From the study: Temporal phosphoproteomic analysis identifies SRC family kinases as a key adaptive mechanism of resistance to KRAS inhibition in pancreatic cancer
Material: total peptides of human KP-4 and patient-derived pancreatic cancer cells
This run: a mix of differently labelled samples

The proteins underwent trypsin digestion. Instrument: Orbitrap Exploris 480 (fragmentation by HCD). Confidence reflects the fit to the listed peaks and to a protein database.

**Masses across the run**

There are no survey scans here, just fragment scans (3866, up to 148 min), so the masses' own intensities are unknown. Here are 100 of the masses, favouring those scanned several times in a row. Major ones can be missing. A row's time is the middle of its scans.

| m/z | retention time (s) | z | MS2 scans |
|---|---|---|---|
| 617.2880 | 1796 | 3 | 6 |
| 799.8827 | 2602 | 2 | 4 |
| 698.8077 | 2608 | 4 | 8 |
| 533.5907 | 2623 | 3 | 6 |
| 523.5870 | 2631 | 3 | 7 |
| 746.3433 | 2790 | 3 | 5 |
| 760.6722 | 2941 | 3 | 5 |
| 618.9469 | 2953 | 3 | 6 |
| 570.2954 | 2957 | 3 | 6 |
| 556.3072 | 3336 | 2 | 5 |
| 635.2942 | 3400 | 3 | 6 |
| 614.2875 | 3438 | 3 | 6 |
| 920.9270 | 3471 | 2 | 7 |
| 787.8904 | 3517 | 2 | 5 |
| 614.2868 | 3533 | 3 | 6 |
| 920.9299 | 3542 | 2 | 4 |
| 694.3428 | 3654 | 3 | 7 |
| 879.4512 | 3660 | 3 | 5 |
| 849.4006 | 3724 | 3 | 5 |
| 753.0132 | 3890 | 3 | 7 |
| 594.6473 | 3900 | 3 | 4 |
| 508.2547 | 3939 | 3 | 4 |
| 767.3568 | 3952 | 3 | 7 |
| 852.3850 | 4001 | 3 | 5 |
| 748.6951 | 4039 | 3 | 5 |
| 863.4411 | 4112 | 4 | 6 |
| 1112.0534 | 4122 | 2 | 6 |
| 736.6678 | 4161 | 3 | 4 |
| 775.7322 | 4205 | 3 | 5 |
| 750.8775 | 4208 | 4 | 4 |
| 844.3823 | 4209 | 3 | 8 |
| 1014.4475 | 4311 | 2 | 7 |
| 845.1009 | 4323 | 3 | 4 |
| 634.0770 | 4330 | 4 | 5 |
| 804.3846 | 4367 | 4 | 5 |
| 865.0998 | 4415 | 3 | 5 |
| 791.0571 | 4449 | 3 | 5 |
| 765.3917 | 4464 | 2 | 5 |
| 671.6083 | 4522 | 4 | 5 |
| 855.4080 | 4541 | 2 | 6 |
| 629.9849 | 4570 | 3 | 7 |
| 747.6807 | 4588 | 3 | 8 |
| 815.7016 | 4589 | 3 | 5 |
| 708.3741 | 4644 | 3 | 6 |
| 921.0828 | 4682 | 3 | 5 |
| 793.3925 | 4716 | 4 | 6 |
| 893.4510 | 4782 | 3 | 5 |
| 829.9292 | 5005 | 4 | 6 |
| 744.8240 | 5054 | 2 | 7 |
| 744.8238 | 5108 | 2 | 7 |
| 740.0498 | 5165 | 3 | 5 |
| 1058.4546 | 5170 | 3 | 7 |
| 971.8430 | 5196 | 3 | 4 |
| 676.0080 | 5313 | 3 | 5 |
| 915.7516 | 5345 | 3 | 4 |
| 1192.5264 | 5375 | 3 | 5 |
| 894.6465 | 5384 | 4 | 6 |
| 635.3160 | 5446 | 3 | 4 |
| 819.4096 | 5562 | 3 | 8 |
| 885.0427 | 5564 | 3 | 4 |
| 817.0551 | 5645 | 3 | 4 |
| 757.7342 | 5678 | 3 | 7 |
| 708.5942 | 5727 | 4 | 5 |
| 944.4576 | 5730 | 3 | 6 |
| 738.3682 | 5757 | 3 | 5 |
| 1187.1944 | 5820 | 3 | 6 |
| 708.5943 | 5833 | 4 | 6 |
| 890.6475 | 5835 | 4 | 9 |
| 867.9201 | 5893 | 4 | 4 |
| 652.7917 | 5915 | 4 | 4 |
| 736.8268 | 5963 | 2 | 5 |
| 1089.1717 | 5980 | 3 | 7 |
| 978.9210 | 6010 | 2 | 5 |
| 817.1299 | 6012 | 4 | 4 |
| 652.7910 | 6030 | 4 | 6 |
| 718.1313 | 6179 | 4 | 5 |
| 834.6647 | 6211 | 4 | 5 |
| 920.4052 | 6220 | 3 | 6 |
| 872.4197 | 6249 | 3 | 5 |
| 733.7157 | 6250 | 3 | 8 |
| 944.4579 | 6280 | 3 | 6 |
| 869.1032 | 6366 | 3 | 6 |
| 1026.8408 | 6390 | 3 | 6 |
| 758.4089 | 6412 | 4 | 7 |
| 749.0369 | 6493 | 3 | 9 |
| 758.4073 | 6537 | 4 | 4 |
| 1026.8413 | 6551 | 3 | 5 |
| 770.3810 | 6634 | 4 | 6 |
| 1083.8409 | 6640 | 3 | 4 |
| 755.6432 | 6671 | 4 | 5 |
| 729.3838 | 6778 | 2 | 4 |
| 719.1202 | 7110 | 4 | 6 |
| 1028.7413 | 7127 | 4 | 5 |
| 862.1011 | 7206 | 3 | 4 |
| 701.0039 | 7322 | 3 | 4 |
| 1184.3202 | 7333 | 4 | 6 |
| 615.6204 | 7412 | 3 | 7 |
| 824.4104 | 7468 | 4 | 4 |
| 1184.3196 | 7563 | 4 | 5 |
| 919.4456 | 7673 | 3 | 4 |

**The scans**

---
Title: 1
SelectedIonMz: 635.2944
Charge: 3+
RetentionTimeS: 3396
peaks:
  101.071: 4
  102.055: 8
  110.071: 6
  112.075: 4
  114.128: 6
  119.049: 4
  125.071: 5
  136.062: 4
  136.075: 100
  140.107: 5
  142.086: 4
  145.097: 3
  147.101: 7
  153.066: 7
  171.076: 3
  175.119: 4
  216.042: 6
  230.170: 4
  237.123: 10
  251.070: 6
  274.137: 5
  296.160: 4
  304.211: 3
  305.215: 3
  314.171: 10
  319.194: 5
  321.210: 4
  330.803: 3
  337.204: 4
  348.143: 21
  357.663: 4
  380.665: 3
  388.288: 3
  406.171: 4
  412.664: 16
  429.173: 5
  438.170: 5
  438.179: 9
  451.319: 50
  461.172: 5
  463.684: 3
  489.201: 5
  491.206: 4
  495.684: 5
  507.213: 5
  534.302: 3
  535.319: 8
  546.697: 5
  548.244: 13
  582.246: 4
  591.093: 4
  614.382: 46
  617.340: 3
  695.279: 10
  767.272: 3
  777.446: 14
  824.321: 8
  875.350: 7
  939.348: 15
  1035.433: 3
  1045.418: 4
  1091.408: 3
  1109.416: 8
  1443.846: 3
Suggested sequence: (+304.21)-Y(+79.97)M(+15.99)EDSTYYK(+304.21) [99%]
Fragment assignments: y1 (451.319), y2 (614.382), y3 (777.446), b1 (548.244), b2 (695.279), b3 (824.321), b4 (939.348), b4-CH4SO (875.350), b6-H2O (1109.416), immonium E (102.055), immonium Y (136.075), immonium Y(ph) (216.042), cleaved tag (305.215)

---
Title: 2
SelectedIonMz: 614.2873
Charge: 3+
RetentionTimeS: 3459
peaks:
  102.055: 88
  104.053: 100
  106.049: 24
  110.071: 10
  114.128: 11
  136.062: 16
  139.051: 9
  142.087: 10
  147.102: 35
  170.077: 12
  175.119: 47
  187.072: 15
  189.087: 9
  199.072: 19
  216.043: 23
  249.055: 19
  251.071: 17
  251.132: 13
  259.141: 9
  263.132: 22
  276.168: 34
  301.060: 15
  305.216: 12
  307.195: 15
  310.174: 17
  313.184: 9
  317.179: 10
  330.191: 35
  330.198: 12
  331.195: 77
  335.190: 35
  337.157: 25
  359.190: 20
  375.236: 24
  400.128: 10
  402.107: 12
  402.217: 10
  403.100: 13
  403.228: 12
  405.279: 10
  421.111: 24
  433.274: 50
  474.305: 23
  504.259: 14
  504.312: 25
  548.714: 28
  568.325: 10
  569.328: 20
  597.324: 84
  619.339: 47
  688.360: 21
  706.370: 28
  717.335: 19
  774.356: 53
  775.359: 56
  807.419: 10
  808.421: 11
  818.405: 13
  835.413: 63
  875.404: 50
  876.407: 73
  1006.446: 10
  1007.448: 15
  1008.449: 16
Suggested sequence: (+304.21)-QADSEMTGY(+79.97)VVTR [99%]
Fragment assignments: y1 (175.119), y2 (276.168), y3 (375.236), y4 (474.305), y5 (717.335), y6 (774.356), y7 (875.404), y8 (1006.446), b1 (433.274), b2 (504.312), b3 (619.339), b4 (706.370), b5 (835.413), y2-NH3 (259.141), b4-H2O (688.360), a1 (405.279), a5 (807.419), int. GY(+79.97)V (400.128), int. TGY(+79.97) (402.107), immonium E (102.055), immonium M (104.053), immonium Y(ph) (216.043), cleaved tag (305.216)

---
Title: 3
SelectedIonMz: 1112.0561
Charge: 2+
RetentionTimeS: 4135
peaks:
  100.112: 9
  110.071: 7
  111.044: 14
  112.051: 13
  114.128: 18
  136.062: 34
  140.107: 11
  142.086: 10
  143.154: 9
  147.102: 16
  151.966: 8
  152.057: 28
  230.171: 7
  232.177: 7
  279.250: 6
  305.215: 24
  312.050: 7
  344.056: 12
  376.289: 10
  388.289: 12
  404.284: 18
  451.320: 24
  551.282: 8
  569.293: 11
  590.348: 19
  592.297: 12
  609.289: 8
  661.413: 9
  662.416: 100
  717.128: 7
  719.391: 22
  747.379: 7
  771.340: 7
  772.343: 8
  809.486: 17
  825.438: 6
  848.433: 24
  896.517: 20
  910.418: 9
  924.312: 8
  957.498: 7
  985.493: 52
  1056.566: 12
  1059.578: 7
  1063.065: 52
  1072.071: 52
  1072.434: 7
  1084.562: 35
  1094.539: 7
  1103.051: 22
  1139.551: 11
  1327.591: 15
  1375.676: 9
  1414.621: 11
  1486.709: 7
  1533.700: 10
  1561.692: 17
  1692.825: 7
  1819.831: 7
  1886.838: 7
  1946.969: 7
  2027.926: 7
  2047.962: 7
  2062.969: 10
Suggested sequence: (+304.21)-VGEEEHVY(+79.97)SFPNK(+304.21) [99%]
Fragment assignments: y1 (451.320), y3 (662.416), y4 (809.486), y5 (896.517), y6 (1139.551), y8 (1375.676), y12 (1819.831), y12²⁺ (910.418), b1 (404.284), b3 (590.348), b4 (719.391), b5 (848.433), b6 (985.493), b7 (1084.562), b8 (1327.591), b9 (1414.621), b10 (1561.692), y9-H2O (1486.709), b10-H2O²⁺ (772.343), a1 (376.289), a6 (957.498), a7 (1056.566), a10 (1533.700), prec-H3PO4²⁺ (1063.065), prec-H2O²⁺ (1103.051), immonium H (110.071), cleaved tag (305.215)

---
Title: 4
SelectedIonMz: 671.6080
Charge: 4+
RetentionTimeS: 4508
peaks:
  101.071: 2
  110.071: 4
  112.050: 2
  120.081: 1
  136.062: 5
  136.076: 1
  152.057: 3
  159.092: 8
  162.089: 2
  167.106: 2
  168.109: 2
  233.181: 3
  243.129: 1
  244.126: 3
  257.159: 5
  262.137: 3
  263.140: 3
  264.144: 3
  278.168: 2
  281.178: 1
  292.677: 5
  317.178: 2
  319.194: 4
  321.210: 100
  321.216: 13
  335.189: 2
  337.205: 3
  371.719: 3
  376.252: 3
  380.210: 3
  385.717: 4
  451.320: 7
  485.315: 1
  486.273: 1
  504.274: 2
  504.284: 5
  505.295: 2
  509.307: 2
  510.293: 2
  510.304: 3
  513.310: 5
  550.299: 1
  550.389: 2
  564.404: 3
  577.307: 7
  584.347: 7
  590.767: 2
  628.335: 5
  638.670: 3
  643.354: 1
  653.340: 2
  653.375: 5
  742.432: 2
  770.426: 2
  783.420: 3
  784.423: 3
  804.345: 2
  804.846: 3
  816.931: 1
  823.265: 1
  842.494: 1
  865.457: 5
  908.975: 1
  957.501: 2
Suggested sequence: (+304.21)-AHAWPSPY(+79.97)K(+304.21)DYEVK(+304.21) [90%] / (+304.21)-AHAWPSPYK(+304.21)DY(+79.97)EVK(+304.21) [10%]
Fragment assignments, assuming the first: y1 (451.320), y2 (550.389), y4 (842.494), y7²⁺ (816.931), y8²⁺ (865.457), y8³⁺ (577.307), y9²⁺ (908.975), y10²⁺ (957.501), y10³⁺ (638.670), b1 (376.252), b2 (513.310), b2²⁺ (257.159), b3 (584.347), b3²⁺ (292.677), b4 (770.426), b4²⁺ (385.717), a2 (485.315), a4 (742.432), immonium H (110.071), immonium Y (136.076), immonium W (159.092)

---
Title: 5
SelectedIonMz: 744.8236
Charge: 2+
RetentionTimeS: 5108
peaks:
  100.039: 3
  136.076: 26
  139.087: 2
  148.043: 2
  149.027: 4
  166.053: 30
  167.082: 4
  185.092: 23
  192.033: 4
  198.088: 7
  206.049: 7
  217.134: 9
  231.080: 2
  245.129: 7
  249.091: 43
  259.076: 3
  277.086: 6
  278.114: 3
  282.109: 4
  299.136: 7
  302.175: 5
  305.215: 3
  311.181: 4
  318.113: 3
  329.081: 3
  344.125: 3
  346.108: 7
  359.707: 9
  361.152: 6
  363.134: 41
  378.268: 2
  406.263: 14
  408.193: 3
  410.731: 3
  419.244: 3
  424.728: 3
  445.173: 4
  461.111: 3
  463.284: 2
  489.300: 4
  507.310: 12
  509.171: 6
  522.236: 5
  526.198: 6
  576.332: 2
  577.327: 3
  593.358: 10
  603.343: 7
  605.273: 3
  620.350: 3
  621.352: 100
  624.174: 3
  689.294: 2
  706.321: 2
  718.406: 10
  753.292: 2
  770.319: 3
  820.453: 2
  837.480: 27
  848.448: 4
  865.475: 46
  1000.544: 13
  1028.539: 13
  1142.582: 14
Suggested sequence: (+304.21)-TTNPFYNT(+79.97)M(+15.99) [99%]
Fragment assignments: y1 (166.053), y3 (461.111), y4 (624.174), b1 (406.263), b2 (507.310), b3 (621.352), b4 (718.406), b5 (865.475), b6 (1028.539), b7 (1142.582), y1-H2O (148.043), y2-H3PO4 (249.091), y3-H3PO4 (363.134), y4-H3PO4 (526.198), y6-H3PO4 (770.319), b2-H2O (489.300), b3-H2O (603.343), b5-NH3 (848.448), a1 (378.268), a3 (593.358), a5 (837.480), a6 (1000.544), int. PF-CO (217.134), int. PF (245.129), int. YN (278.114), int. PFY (408.193), int. NPFY (522.236), immonium Y (136.076), cleaved tag (305.215)

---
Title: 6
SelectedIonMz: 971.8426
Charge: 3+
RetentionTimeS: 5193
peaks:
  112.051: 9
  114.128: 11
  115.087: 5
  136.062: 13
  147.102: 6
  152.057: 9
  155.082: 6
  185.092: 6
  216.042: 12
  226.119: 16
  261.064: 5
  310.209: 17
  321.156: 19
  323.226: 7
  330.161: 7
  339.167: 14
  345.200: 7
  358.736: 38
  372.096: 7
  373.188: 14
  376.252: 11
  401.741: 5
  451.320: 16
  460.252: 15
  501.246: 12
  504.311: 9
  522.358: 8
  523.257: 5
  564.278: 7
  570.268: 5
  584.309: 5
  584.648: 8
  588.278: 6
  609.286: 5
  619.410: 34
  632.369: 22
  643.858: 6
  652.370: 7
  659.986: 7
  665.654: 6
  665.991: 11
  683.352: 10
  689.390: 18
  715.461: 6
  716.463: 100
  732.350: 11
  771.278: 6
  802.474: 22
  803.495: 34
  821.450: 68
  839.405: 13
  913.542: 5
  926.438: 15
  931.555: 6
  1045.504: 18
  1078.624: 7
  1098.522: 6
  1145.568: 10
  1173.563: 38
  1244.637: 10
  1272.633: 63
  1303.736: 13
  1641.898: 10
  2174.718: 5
Suggested sequence: (+304.21)-AQQGLY(+79.97)QVPGPSPQFQSPPAK(+304.21) [99%]
Fragment assignments: y1 (451.320), y2 (522.358), y3 (619.410), y3²⁺ (310.209), y4 (716.463), y4²⁺ (358.736), y5 (803.495), y6 (931.555), y7 (1078.624), y9 (1303.736), y9²⁺ (652.370), y13 (1641.898), y13²⁺ (821.450), b1 (376.252), b2 (504.311), b3 (632.369), b4 (689.390), b5 (802.474), b6 (1045.504), b7 (1173.563), b8 (1272.633), y6-H2O (913.542), y9-NH3²⁺ (643.858), a7 (1145.568), a8 (1244.637), int. PG (155.082), int. PS (185.092), int. PQ (226.119), int. PGPS (339.167), int. Y(+79.97)Q (372.096), int. PQF (373.188), int. PQFQ (501.246), int. PGPSPQ (564.278), int. PQFQS (588.278), immonium Y(ph) (216.042)

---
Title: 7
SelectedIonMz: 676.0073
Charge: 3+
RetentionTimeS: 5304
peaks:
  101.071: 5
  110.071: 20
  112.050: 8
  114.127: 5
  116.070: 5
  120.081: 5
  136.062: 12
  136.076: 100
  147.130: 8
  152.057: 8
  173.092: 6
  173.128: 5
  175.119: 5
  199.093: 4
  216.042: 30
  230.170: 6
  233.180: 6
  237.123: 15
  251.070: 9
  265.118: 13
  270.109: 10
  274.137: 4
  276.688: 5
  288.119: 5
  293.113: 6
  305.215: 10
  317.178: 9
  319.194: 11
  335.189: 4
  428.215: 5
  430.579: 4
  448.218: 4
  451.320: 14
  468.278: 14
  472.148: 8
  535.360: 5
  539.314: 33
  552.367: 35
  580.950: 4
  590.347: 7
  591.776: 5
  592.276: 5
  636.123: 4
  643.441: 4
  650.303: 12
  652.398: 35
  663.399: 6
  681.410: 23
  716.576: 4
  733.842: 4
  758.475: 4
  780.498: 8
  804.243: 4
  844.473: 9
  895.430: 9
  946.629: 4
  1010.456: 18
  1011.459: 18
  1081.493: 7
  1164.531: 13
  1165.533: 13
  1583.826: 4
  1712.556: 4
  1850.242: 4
Suggested sequence: (+304.21)-YALY(+79.97)DATYETK(+304.21) [99%]
Fragment assignments: y1 (451.320), y2 (552.367), y2²⁺ (276.688), y3 (681.410), y4 (844.473), b1 (468.278), b2 (539.314), b3 (652.398), b4 (895.430), b5 (1010.456), b6 (1081.493), y3-H2O (663.399), b7-H2O (1164.531), int. AT (173.092), int. TY-CO (237.123), int. TY (265.118), int. DAT-H2O (270.109), int. DAT (288.119), int. YE (293.113), int. LY(+79.97)D (472.148), immonium Y (136.076), immonium Y(ph) (216.042), cleaved tag (305.215), b5 iso1 (1011.459), b7-H2O iso1 (1165.533)

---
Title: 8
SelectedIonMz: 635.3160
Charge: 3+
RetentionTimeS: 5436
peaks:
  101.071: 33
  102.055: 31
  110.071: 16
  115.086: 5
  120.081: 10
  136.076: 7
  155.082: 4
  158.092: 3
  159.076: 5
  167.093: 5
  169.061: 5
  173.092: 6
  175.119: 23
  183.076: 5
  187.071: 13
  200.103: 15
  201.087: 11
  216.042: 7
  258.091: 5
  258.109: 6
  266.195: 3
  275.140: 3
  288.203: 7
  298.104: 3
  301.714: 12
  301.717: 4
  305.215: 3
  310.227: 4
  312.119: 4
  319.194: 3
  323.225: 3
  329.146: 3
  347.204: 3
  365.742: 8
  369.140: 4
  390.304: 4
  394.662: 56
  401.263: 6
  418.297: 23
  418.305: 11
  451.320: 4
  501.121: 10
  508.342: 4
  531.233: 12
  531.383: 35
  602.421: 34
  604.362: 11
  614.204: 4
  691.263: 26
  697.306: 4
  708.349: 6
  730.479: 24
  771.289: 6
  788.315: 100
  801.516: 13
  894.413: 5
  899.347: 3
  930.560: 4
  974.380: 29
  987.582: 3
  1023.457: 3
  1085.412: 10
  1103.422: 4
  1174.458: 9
Suggested sequence: (+304.21)-LLAQAEGEPC(+57.02)Y(+79.97)IR [99%]
Fragment assignments: y1 (175.119), y2 (288.203), y3 (531.233), y4 (691.263), y5 (788.315), y5²⁺ (394.662), y7 (974.380), y8 (1103.422), y9 (1174.458), b1 (418.297), b2 (531.383), b3 (602.421), b4 (730.479), b5 (801.516), b6 (930.560), b7 (987.582), y1-NH3 (158.092), y5-NH3 (771.289), y6-H2O (899.347), y8-H2O (1085.412), a1 (390.304), int. EG-CO (159.076), int. EG-H2O (169.061), int. AE-CO (173.092), int. AE-H2O (183.076), int. EG (187.071), int. AQ (200.103), int. AE (201.087), int. PC(+57.02) (258.091), int. AEG (258.109), int. QAE (329.146), int. PC(+57.02)Y(+79.97) (501.121), int. PC(+57.02)Y(+79.97)I (614.204), immonium Q (101.071), immonium E (102.055), immonium Y (136.076), immonium Y(ph) (216.042), cleaved tag (305.215)

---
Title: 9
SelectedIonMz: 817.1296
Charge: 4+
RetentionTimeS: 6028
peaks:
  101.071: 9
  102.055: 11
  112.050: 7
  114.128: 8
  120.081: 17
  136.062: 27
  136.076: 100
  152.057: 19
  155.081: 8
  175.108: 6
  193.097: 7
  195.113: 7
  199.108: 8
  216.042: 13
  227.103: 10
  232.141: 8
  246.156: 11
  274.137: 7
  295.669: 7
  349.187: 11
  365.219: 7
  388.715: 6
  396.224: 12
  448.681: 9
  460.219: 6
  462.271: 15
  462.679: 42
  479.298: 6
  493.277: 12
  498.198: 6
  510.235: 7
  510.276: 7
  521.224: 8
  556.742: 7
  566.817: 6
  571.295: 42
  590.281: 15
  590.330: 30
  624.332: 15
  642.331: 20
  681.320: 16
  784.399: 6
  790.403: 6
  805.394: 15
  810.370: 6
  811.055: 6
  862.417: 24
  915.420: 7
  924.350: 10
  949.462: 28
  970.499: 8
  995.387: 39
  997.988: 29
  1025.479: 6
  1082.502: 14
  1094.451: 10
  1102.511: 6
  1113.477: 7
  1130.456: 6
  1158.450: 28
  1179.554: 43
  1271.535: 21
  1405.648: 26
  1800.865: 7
Suggested sequence: (+304.21)-GGM(+15.99)DY(+79.97)AYIPPPGLQPEPGYGYAPNQGR [99%]
Fragment assignments: y2 (232.141), y5 (571.295), y6 (642.331), y7 (805.394), y8 (862.417), y9 (1025.479), y10 (1082.502), y11 (1179.554), y11²⁺ (590.281), y13 (1405.648), y17 (1800.865), y18²⁺ (949.462), y19²⁺ (997.988), b4 (681.320), b5 (924.350), b6 (995.387), b7 (1158.450), b8 (1271.535), b7-CH4SO (1094.451), a7 (1130.456), int. PG (155.081), int. PP (195.113), int. PE-CO (199.108), int. PE (227.103), int. PPPG (349.187), int. PPGL (365.219), int. PGLQ (396.224), int. PPPGL (462.271), int. PPGLQ (493.277), int. PPPGLQ (590.330), immonium Q (101.071), immonium E (102.055), immonium Y (136.076), immonium Y(ph) (216.042)

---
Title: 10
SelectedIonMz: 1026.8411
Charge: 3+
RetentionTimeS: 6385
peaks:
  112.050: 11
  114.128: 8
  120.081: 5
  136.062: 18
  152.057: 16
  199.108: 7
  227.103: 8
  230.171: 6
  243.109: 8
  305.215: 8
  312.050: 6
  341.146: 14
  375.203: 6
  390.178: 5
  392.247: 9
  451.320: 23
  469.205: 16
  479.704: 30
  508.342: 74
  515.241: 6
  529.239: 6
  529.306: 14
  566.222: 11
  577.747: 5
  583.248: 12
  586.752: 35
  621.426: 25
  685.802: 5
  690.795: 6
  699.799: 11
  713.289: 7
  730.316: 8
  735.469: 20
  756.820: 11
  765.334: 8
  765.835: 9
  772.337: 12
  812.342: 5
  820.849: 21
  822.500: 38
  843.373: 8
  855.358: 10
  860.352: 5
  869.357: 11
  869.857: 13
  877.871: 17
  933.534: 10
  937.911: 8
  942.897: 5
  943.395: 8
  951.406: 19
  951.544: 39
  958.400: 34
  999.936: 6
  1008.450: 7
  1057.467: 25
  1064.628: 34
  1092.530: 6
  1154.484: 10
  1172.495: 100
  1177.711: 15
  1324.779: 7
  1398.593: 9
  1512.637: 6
Suggested sequence: (+304.21)-SHY(+79.97)ADVDPENQNFLLESNLGK(+304.21) [99%]
Fragment assignments: y1 (451.320), y2 (508.342), y3 (621.426), y4 (735.469), y5 (822.500), y6 (951.544), y7 (1064.628), y8 (1177.711), y9 (1324.779), b1 (392.247), b2 (529.306), b3 (772.337), b4 (843.373), b5 (958.400), b5²⁺ (479.704), b6 (1057.467), b6²⁺ (529.239), b7 (1172.495), b7²⁺ (586.752), b9 (1398.593), b9²⁺ (699.799), b10 (1512.637), b10²⁺ (756.820), b11²⁺ (820.849), b12²⁺ (877.871), b13²⁺ (951.406), y6-H2O (933.534), b7-H2O (1154.484), b7-H2O²⁺ (577.747), b9-H2O²⁺ (690.795), b11-NH3²⁺ (812.342), b12-NH3²⁺ (869.357), b13-NH3²⁺ (942.897), int. PE-CO (199.108), int. PE (227.103), int. NQ (243.109), int. PEN (341.146), int. NFL (375.203), int. QNF (390.178), int. PENQ (469.205), int. PENQN (583.248), int. PENQNF (730.316), immonium F (120.081), cleaved tag (305.215), b12-NH3²⁺ iso1 (869.857), b13-NH3²⁺ iso1 (943.395)

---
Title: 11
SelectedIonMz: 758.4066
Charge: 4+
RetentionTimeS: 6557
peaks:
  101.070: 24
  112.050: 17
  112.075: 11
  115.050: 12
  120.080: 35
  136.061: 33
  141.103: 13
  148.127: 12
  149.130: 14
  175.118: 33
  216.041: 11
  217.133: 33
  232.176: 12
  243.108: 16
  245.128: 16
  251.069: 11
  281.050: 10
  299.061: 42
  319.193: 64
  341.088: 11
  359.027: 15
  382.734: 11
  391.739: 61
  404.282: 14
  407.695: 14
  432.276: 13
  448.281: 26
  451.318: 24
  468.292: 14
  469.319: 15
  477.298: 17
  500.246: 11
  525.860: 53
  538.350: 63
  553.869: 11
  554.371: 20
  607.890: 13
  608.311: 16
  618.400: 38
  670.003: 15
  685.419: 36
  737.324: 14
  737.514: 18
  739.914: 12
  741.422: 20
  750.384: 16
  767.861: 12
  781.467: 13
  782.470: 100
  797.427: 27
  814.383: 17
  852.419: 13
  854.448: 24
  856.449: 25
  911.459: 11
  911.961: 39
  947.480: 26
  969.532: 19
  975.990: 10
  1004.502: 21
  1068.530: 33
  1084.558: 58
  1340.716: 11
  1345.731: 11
Suggested sequence: (+304.21)-K(+304.21)LSLGQY(+79.97)DNDAGGQLPFSK(+304.21) [99%]
Fragment assignments: y1 (451.318), y2 (538.350), y3 (685.419), y4 (782.470), y4²⁺ (391.739), y5²⁺ (448.281), b1 (737.514), b3²⁺ (469.319), b4²⁺ (525.860), b5²⁺ (554.371), b6²⁺ (618.400), b7²⁺ (739.914), b8²⁺ (797.427), b9²⁺ (854.448), b10²⁺ (911.961), b11²⁺ (947.480), b12²⁺ (975.990), b13²⁺ (1004.502), b14²⁺ (1068.530), y4-H2O²⁺ (382.734), int. GG (115.050), int. PF-CO (217.133), int. GGQ (243.108), int. PF (245.128), immonium Q (101.070), immonium F (120.080), immonium Y(ph) (216.041)

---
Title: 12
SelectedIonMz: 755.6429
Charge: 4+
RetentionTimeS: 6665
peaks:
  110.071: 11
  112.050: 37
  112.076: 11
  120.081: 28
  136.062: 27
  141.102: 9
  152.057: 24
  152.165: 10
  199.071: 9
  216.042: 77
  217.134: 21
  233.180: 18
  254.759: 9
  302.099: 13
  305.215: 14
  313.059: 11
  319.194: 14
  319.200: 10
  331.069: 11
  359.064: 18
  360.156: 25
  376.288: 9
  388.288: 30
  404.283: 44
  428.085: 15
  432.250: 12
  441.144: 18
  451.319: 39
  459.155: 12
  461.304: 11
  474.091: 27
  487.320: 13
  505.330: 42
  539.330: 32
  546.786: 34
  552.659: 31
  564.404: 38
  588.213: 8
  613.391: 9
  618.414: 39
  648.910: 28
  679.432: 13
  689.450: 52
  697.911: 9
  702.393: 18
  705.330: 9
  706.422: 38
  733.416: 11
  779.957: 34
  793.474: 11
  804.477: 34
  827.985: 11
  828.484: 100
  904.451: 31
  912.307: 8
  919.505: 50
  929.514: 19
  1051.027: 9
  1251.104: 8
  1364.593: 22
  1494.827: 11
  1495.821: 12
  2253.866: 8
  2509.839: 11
Suggested sequence: (+304.21)-VTIADDY(+79.97)SDPFDAK(+304.21)NDLK(+304.21) [98%]
Fragment assignments: y1 (451.319), y2 (564.404), y3 (679.432), y4 (793.474), y5²⁺ (613.391), y6²⁺ (648.910), y7²⁺ (706.422), y8²⁺ (779.957), y9²⁺ (828.484), y9³⁺ (552.659), y11²⁺ (929.514), y12²⁺ (1051.027), b1 (404.283), b2 (505.330), b3 (618.414), b4 (689.450), b5 (804.477), b6 (919.505), b9 (1364.593), y7-NH3²⁺ (697.911), b2-H2O (487.320), a1 (376.288), int. ADD (302.099), int. Y(+79.97)S-H2O (313.059), int. Y(+79.97)S (331.069), int. DY(+79.97) (359.064), int. DPF (360.156), int. DDY(+79.97) (474.091), int. DAK(+304.21)N (733.416), immonium F (120.081), immonium Y(ph) (216.042), cleaved tag (305.215)

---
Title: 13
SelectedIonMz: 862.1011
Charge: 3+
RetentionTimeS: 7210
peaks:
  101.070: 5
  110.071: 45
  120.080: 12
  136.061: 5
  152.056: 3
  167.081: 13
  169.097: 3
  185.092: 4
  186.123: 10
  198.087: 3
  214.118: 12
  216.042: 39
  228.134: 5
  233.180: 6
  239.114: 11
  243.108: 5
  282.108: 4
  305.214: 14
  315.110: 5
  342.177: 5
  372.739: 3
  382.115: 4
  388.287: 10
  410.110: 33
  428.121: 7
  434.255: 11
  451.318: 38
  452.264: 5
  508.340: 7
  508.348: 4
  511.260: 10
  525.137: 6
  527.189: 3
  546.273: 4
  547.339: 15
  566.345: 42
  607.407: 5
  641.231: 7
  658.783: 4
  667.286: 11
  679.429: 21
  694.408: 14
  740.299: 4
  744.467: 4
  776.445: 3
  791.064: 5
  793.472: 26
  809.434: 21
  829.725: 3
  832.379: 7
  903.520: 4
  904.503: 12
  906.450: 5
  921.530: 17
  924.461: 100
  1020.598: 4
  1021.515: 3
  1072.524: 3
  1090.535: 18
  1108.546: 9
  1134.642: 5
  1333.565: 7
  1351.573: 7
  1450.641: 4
Suggested sequence: (+304.21)-ELFDDPSY(+79.97)VNVQNLDK(+304.21) [99%]
Fragment assignments: y1 (451.318), y2 (566.345), y3 (679.429), y4 (793.472), y5 (921.530), y6 (1020.598), y7 (1134.642), b1 (434.255), b2 (547.339), b3 (694.408), b4 (809.434), b5 (924.461), b6 (1021.515), b7 (1108.546), b8 (1351.573), b9 (1450.641), y4-NH3 (776.445), y5-H2O (903.520), y5-NH3 (904.503), y5-H2O²⁺ (452.264), b5-H2O (906.450), b7-H2O (1090.535), b8-H2O (1333.565), int. PS-H2O (167.081), int. PS (185.092), int. VN-CO (186.123), int. VN (214.118), int. VQ (228.134), int. QN (243.108), int. NVQ (342.177), int. PSY(+79.97)-H2O (410.110), int. PSY(+79.97) (428.121), int. PSY(+79.97)V (527.189), int. PSY(+79.97)VN (641.231), int. PSY(+79.97)VNV (740.299), immonium Q (101.070), immonium F (120.080), immonium Y(ph) (216.042), cleaved tag (305.214)

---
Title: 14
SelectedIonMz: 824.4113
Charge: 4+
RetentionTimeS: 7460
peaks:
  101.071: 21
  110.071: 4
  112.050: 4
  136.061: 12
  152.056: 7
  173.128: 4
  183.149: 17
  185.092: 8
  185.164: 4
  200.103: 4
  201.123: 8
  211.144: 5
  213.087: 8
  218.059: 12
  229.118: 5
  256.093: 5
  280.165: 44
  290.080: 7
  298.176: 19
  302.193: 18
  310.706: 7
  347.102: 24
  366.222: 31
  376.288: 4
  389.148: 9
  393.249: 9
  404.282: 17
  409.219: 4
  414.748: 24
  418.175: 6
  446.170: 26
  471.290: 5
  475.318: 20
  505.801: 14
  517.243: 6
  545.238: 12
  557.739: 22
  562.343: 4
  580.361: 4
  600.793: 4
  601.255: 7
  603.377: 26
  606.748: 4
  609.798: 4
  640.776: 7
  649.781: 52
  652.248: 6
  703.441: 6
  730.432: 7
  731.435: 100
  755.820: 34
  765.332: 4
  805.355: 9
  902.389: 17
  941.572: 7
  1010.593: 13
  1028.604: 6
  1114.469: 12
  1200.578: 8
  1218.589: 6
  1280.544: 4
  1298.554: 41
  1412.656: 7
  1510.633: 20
Suggested sequence: (+304.21)-VAQQPLSLVGC(+57.02)EVVPDPSPDHLY(+79.97)SFR [99%]
Fragment assignments: y3 (409.219), y4 (652.248), y5 (765.332), y6 (902.389), y8 (1114.469), y8²⁺ (557.739), y9²⁺ (601.255), y10 (1298.554), y10²⁺ (649.781), y12 (1510.633), y12²⁺ (755.820), y13²⁺ (805.355), b1 (404.282), b2 (475.318), b3 (603.377), b4 (731.435), b6 (941.572), b7 (1028.604), y10-H2O (1280.544), y10-H2O²⁺ (640.776), b7-H2O (1010.593), a1 (376.288), a4 (703.441), int. LS-CO (173.128), int. PL-CO (183.149), int. PS (185.092), int. AQ (200.103), int. LS (201.123), int. PL (211.144), int. PD (213.087), int. GC(+57.02) (218.059), int. EV (229.118), int. PLS-H2O (280.165), int. C(+57.02)E (290.080), int. PLS (298.176), int. GC(+57.02)E (347.102), int. C(+57.02)EV (389.148), int. VGC(+57.02)E (446.170), immonium Q (101.071), immonium H (110.071)

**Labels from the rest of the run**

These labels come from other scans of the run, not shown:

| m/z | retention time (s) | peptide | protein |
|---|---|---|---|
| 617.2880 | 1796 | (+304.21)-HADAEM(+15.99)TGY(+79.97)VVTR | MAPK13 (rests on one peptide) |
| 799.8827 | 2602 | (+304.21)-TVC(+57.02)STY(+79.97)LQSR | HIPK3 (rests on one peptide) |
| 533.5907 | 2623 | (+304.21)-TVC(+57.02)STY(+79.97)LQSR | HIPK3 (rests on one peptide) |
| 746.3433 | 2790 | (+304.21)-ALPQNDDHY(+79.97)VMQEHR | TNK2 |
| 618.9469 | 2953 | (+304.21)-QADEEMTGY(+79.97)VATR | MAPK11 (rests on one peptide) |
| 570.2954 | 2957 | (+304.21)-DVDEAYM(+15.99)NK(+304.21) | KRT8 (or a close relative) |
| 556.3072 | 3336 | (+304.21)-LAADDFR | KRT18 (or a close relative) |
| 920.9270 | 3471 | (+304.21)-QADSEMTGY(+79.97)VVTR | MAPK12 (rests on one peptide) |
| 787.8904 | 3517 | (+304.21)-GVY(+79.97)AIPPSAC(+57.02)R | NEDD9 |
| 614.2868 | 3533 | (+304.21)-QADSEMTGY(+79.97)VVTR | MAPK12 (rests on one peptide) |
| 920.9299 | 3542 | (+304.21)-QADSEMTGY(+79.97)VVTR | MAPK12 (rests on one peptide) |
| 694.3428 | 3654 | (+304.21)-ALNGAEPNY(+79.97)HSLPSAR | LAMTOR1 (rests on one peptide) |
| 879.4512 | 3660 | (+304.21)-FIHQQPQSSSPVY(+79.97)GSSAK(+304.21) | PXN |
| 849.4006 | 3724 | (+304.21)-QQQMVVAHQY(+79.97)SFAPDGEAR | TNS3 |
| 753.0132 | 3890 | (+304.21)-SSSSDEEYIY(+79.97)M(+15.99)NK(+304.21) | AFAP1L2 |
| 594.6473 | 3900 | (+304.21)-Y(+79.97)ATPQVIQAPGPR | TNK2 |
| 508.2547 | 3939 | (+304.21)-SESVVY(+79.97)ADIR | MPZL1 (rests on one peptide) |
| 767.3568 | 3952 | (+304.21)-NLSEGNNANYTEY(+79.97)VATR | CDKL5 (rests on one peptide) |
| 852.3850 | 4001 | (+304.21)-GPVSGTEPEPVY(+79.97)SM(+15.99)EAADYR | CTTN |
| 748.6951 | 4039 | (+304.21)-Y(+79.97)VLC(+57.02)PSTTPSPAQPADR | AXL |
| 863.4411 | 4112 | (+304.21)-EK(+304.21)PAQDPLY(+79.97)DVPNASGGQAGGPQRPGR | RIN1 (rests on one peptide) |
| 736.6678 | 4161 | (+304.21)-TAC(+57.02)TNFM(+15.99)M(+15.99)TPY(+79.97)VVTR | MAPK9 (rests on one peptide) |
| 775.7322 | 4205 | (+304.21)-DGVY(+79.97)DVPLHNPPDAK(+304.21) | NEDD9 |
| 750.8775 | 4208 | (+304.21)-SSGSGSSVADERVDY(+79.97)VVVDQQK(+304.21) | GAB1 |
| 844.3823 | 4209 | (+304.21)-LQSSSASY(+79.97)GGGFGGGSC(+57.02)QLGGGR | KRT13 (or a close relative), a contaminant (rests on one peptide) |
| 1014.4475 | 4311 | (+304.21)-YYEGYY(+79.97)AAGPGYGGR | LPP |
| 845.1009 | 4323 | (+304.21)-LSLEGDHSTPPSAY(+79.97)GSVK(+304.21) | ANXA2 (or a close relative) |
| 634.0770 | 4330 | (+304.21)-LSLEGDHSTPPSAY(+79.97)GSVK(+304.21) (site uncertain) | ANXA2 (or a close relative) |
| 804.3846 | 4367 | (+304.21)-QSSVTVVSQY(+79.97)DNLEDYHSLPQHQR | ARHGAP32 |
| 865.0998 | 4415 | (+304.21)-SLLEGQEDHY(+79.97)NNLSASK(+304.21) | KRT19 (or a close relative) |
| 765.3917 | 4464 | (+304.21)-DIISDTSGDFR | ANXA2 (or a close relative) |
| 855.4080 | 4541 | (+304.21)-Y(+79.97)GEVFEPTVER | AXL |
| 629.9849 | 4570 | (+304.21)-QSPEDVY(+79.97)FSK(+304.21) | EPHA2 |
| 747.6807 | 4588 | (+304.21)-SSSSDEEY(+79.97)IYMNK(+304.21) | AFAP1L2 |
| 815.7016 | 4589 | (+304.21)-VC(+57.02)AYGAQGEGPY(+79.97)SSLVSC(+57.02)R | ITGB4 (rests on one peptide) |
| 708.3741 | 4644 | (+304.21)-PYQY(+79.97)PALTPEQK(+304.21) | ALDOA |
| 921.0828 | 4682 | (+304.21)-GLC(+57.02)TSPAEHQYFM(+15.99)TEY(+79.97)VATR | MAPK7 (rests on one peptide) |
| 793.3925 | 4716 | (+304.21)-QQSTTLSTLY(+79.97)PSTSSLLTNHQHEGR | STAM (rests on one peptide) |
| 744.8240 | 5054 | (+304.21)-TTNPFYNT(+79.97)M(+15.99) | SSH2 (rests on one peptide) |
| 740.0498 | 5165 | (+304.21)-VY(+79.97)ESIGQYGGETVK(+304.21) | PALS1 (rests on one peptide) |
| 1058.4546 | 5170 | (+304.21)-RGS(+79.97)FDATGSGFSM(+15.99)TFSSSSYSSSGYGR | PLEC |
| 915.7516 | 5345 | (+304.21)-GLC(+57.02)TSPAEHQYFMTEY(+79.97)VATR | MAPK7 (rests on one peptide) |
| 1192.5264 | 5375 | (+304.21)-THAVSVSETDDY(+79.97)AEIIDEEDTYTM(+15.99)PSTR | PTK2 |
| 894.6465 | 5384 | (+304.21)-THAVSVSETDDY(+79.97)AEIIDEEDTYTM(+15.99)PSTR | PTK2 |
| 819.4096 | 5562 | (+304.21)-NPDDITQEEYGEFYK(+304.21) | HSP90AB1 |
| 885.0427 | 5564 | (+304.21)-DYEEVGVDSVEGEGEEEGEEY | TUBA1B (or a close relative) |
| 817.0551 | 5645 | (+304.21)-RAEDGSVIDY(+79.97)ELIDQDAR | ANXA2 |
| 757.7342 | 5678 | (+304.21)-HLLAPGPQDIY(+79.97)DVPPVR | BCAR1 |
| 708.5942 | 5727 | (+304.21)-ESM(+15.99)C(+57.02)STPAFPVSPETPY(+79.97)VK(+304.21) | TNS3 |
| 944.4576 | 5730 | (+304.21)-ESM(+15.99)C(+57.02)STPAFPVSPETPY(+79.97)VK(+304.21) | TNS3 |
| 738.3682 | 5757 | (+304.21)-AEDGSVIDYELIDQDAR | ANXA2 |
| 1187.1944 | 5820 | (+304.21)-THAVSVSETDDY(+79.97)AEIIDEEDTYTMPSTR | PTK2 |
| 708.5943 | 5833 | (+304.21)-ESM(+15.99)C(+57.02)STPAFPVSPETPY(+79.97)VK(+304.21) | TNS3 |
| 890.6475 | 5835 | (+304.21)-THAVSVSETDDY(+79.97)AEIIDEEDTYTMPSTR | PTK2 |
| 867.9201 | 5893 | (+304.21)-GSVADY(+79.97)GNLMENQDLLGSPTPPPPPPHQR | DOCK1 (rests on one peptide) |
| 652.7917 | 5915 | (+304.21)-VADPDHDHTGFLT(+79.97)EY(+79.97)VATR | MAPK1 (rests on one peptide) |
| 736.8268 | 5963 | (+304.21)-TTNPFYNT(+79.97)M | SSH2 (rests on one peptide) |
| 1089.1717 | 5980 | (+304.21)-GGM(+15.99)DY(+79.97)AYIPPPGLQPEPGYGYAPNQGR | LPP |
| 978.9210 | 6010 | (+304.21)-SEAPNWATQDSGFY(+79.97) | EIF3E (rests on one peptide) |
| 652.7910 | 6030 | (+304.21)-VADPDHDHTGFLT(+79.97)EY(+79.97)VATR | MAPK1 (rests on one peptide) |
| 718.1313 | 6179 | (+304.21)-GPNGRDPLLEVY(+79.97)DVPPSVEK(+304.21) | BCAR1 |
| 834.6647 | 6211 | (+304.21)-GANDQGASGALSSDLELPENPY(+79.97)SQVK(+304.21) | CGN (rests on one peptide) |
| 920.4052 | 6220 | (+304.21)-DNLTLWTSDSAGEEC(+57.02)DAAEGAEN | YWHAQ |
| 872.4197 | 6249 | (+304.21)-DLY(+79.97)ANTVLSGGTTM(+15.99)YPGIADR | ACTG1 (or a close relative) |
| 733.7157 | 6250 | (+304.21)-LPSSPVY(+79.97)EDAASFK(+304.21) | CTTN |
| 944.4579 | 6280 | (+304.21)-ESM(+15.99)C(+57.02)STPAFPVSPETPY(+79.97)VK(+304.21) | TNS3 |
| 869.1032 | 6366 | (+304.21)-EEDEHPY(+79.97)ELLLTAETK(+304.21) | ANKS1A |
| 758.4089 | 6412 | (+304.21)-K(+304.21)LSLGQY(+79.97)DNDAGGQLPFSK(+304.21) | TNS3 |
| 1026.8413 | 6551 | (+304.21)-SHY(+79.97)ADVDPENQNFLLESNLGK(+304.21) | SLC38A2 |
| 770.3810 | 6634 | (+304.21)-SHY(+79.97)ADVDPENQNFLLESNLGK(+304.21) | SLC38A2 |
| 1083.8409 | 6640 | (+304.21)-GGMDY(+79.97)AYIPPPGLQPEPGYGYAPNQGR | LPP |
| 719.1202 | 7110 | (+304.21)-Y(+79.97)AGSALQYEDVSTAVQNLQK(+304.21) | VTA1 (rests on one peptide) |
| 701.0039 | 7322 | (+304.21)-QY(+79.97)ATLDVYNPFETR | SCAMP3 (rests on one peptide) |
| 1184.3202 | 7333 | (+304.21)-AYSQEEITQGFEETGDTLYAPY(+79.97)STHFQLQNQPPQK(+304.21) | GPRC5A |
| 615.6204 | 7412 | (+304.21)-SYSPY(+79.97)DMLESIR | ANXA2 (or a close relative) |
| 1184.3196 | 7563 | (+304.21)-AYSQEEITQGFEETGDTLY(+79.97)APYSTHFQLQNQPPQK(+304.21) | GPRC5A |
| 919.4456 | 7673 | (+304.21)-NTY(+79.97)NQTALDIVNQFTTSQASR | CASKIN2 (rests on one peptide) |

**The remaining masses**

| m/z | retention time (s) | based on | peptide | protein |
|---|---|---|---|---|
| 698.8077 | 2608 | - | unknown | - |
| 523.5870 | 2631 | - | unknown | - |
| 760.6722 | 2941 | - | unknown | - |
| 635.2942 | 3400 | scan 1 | (+304.21)-Y(+79.97)M(+15.99)EDSTYYK(+304.21) | PTK2 |
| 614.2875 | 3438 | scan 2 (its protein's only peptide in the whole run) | (+304.21)-QADSEMTGY(+79.97)VVTR | MAPK12 (rests on one peptide) |
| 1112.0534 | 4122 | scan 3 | (+304.21)-VGEEEHVY(+79.97)SFPNK(+304.21) | PXN |
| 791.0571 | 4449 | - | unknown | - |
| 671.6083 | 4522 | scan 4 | (+304.21)-AHAWPSPY(+79.97)K(+304.21)DYEVK(+304.21) (site uncertain) | GPRC5A |
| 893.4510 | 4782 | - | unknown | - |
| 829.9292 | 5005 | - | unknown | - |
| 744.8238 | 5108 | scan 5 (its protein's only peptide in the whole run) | (+304.21)-TTNPFYNT(+79.97)M(+15.99) | SSH2 (rests on one peptide) |
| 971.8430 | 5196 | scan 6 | (+304.21)-AQQGLY(+79.97)QVPGPSPQFQSPPAK(+304.21) | BCAR1 |
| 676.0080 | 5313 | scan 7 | (+304.21)-YALY(+79.97)DATYETK(+304.21) | CFL1 (or a close relative) |
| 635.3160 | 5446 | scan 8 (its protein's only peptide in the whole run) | (+304.21)-LLAQAEGEPC(+57.02)Y(+79.97)IR | TYK2 (rests on one peptide) |
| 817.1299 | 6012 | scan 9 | (+304.21)-GGM(+15.99)DY(+79.97)AYIPPPGLQPEPGYGYAPNQGR | LPP |
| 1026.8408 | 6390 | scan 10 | (+304.21)-SHY(+79.97)ADVDPENQNFLLESNLGK(+304.21) | SLC38A2 |
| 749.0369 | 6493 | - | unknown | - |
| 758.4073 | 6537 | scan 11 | (+304.21)-K(+304.21)LSLGQY(+79.97)DNDAGGQLPFSK(+304.21) | TNS3 |
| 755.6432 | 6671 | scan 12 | (+304.21)-VTIADDY(+79.97)SDPFDAK(+304.21)NDLK(+304.21) | SHB |
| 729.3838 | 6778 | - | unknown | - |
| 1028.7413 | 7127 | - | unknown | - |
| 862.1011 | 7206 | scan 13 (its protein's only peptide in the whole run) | (+304.21)-ELFDDPSY(+79.97)VNVQNLDK(+304.21) | SHC1 (rests on one peptide) |
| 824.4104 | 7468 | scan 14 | (+304.21)-VAQQPLSLVGC(+57.02)EVVPDPSPDHLY(+79.97)SFR | AFAP1L2 |

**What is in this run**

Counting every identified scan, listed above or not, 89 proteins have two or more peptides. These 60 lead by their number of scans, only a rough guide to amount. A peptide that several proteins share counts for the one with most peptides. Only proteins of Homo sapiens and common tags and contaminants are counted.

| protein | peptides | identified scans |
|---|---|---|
| Annexin A2 (ANXA2, P07355) | 12 | 87 |
| Enhancer of filamentation 1 (NEDD9, Q14511) | 9 | 80 |
| Tensin-3 (TNS3, Q68CZ2) | 6 | 73 |
| Focal adhesion kinase 1 (PTK2, Q05397) | 3 | 70 |
| Vimentin (VIM, P08670) | 15 | 61 |
| Breast cancer anti-estrogen resistance protein 1 (BCAR1, P56945) | 8 | 61 |
| Nucleophosmin (NPM1, P06748) | 3 | 56 |
| Actin, cytoplasmic 2 (ACTG1, P63261) (or a close relative) | 10 | 54 |
| Vinculin (VCL, P18206) | 2 | 49 |
| Lipoma-preferred partner (LPP, Q93052) | 3 | 46 |
| Paxillin (PXN, P49023) | 3 | 44 |
| Keratin, type II cytoskeletal 8 (KRT8, P05787) | 14 | 42 |
| Elongation factor 1-alpha 1 (EEF1A1, P68104) (or a close relative) | 12 | 39 |
| Plectin (PLEC, Q15149) | 5 | 39 |
| Activated CDC42 kinase 1 (TNK2, Q07912) | 4 | 39 |
| Catenin delta-1 (CTNND1, O60716) | 6 | 36 |
| Ephrin type-A receptor 2 (EPHA2, P29317) | 4 | 36 |
| Keratin, type I cytoskeletal 19 (KRT19, P08727) | 10 | 34 |
| SH2 domain-containing adapter protein B (SHB, Q15464) | 7 | 33 |
| Sodium-coupled neutral amino acid symporter 2 (SLC38A2, Q96QD8) | 3 | 32 |
| Src substrate cortactin (CTTN, Q14247) | 4 | 26 |
| Retinoic acid-induced protein 3 (GPRC5A, Q8NFJ5) | 2 | 25 |
| Keratin, type I cytoskeletal 18 (KRT18, P05783) | 8 | 23 |
| Tubulin alpha-1B chain (TUBA1B, P68363) (or a close relative) | 7 | 23 |
| Alpha-enolase (ENO1, P06733) | 5 | 23 |
| Sequestosome-1 (SQSTM1, Q13501) | 3 | 23 |
| Talin-1 (TLN1, Q9Y490) | 2 | 23 |
| Heat shock protein HSP 90-beta (HSP90AB1, P08238) | 6 | 22 |
| Heat shock protein HSP 90-alpha (HSP90AA1, P07900) | 8 | 21 |
| Actin filament-associated protein 1-like 2 (AFAP1L2, Q8N4X5) | 3 | 21 |
| Heat shock cognate 71 kDa protein (HSPA8, P11142) | 4 | 20 |
| Tyrosine-protein kinase receptor UFO (AXL, P30530) | 3 | 20 |
| Hepatocyte growth factor-regulated tyrosine kinase substrate (HGS, O14964) | 4 | 19 |
| Hepatocyte growth factor receptor (MET, P08581) | 3 | 18 |
| Ankyrin repeat and SAM domain-containing protein 1A (ANKS1A, Q92625) | 2 | 18 |
| Tyrosine-protein phosphatase non-receptor type 11 (PTPN11, Q06124) | 2 | 18 |
| Heterogeneous nuclear ribonucleoproteins A2/B1 (HNRNPA2B1, P22626) | 2 | 18 |
| Partitioning defective 3 homolog (PARD3, Q8TEW0) | 3 | 16 |
| G-protein coupled receptor family C group 5 member C (GPRC5C, Q9NQ84) | 2 | 16 |
| Alpha-actinin-4 (ACTN4, O43707) | 5 | 13 |
| 14-3-3 protein zeta/delta (YWHAZ, P63104) | 4 | 13 |
| Fructose-bisphosphate aldolase A (ALDOA, P04075) | 3 | 13 |
| Mucin-1 (MUC1, P15941) | 3 | 12 |
| Cofilin-1 (CFL1, P23528) | 2 | 12 |
| Syntenin-1 (SDCBP, O00560) | 3 | 11 |
| Pyruvate kinase PKM (PKM, P14618) | 4 | 10 |
| Epidermal growth factor receptor kinase substrate 8 (EPS8, Q12929) | 3 | 10 |
| Breast cancer anti-estrogen resistance protein 3 (BCAR3, O75815) | 3 | 10 |
| BAR/IMD domain-containing adapter protein 2-like 1 (BAIAP2L1, Q9UHR4) | 2 | 10 |
| GRB2-associated-binding protein 1 (GAB1, Q13480) | 3 | 9 |
| BAR/IMD domain-containing adapter protein 2 (BAIAP2, Q9UQB8) | 3 | 9 |
| Erbin (ERBIN, Q96RT1) | 2 | 9 |
| Amyloid beta precursor like protein 2 (APLP2, Q06481) | 2 | 9 |
| Ephrin type-A receptor 4 (EPHA4, P54764) | 2 | 9 |
| Thioredoxin reductase 1, cytoplasmic (TXNRD1, Q16881) | 2 | 9 |
| Low molecular weight phosphotyrosine protein phosphatase (ACP1, P24666) | 2 | 9 |
| Glyceraldehyde-3-phosphate dehydrogenase (GAPDH, P04406) | 3 | 8 |
| Rho GTPase-activating protein 32 (ARHGAP32, A7KAX9) | 2 | 8 |
| Phosphatidylinositol 3-kinase regulatory subunit beta (PIK3R2, O00459) | 2 | 8 |
| Albumin (ALB, P02769, Bos taurus), a common contaminant | 2 | 8 |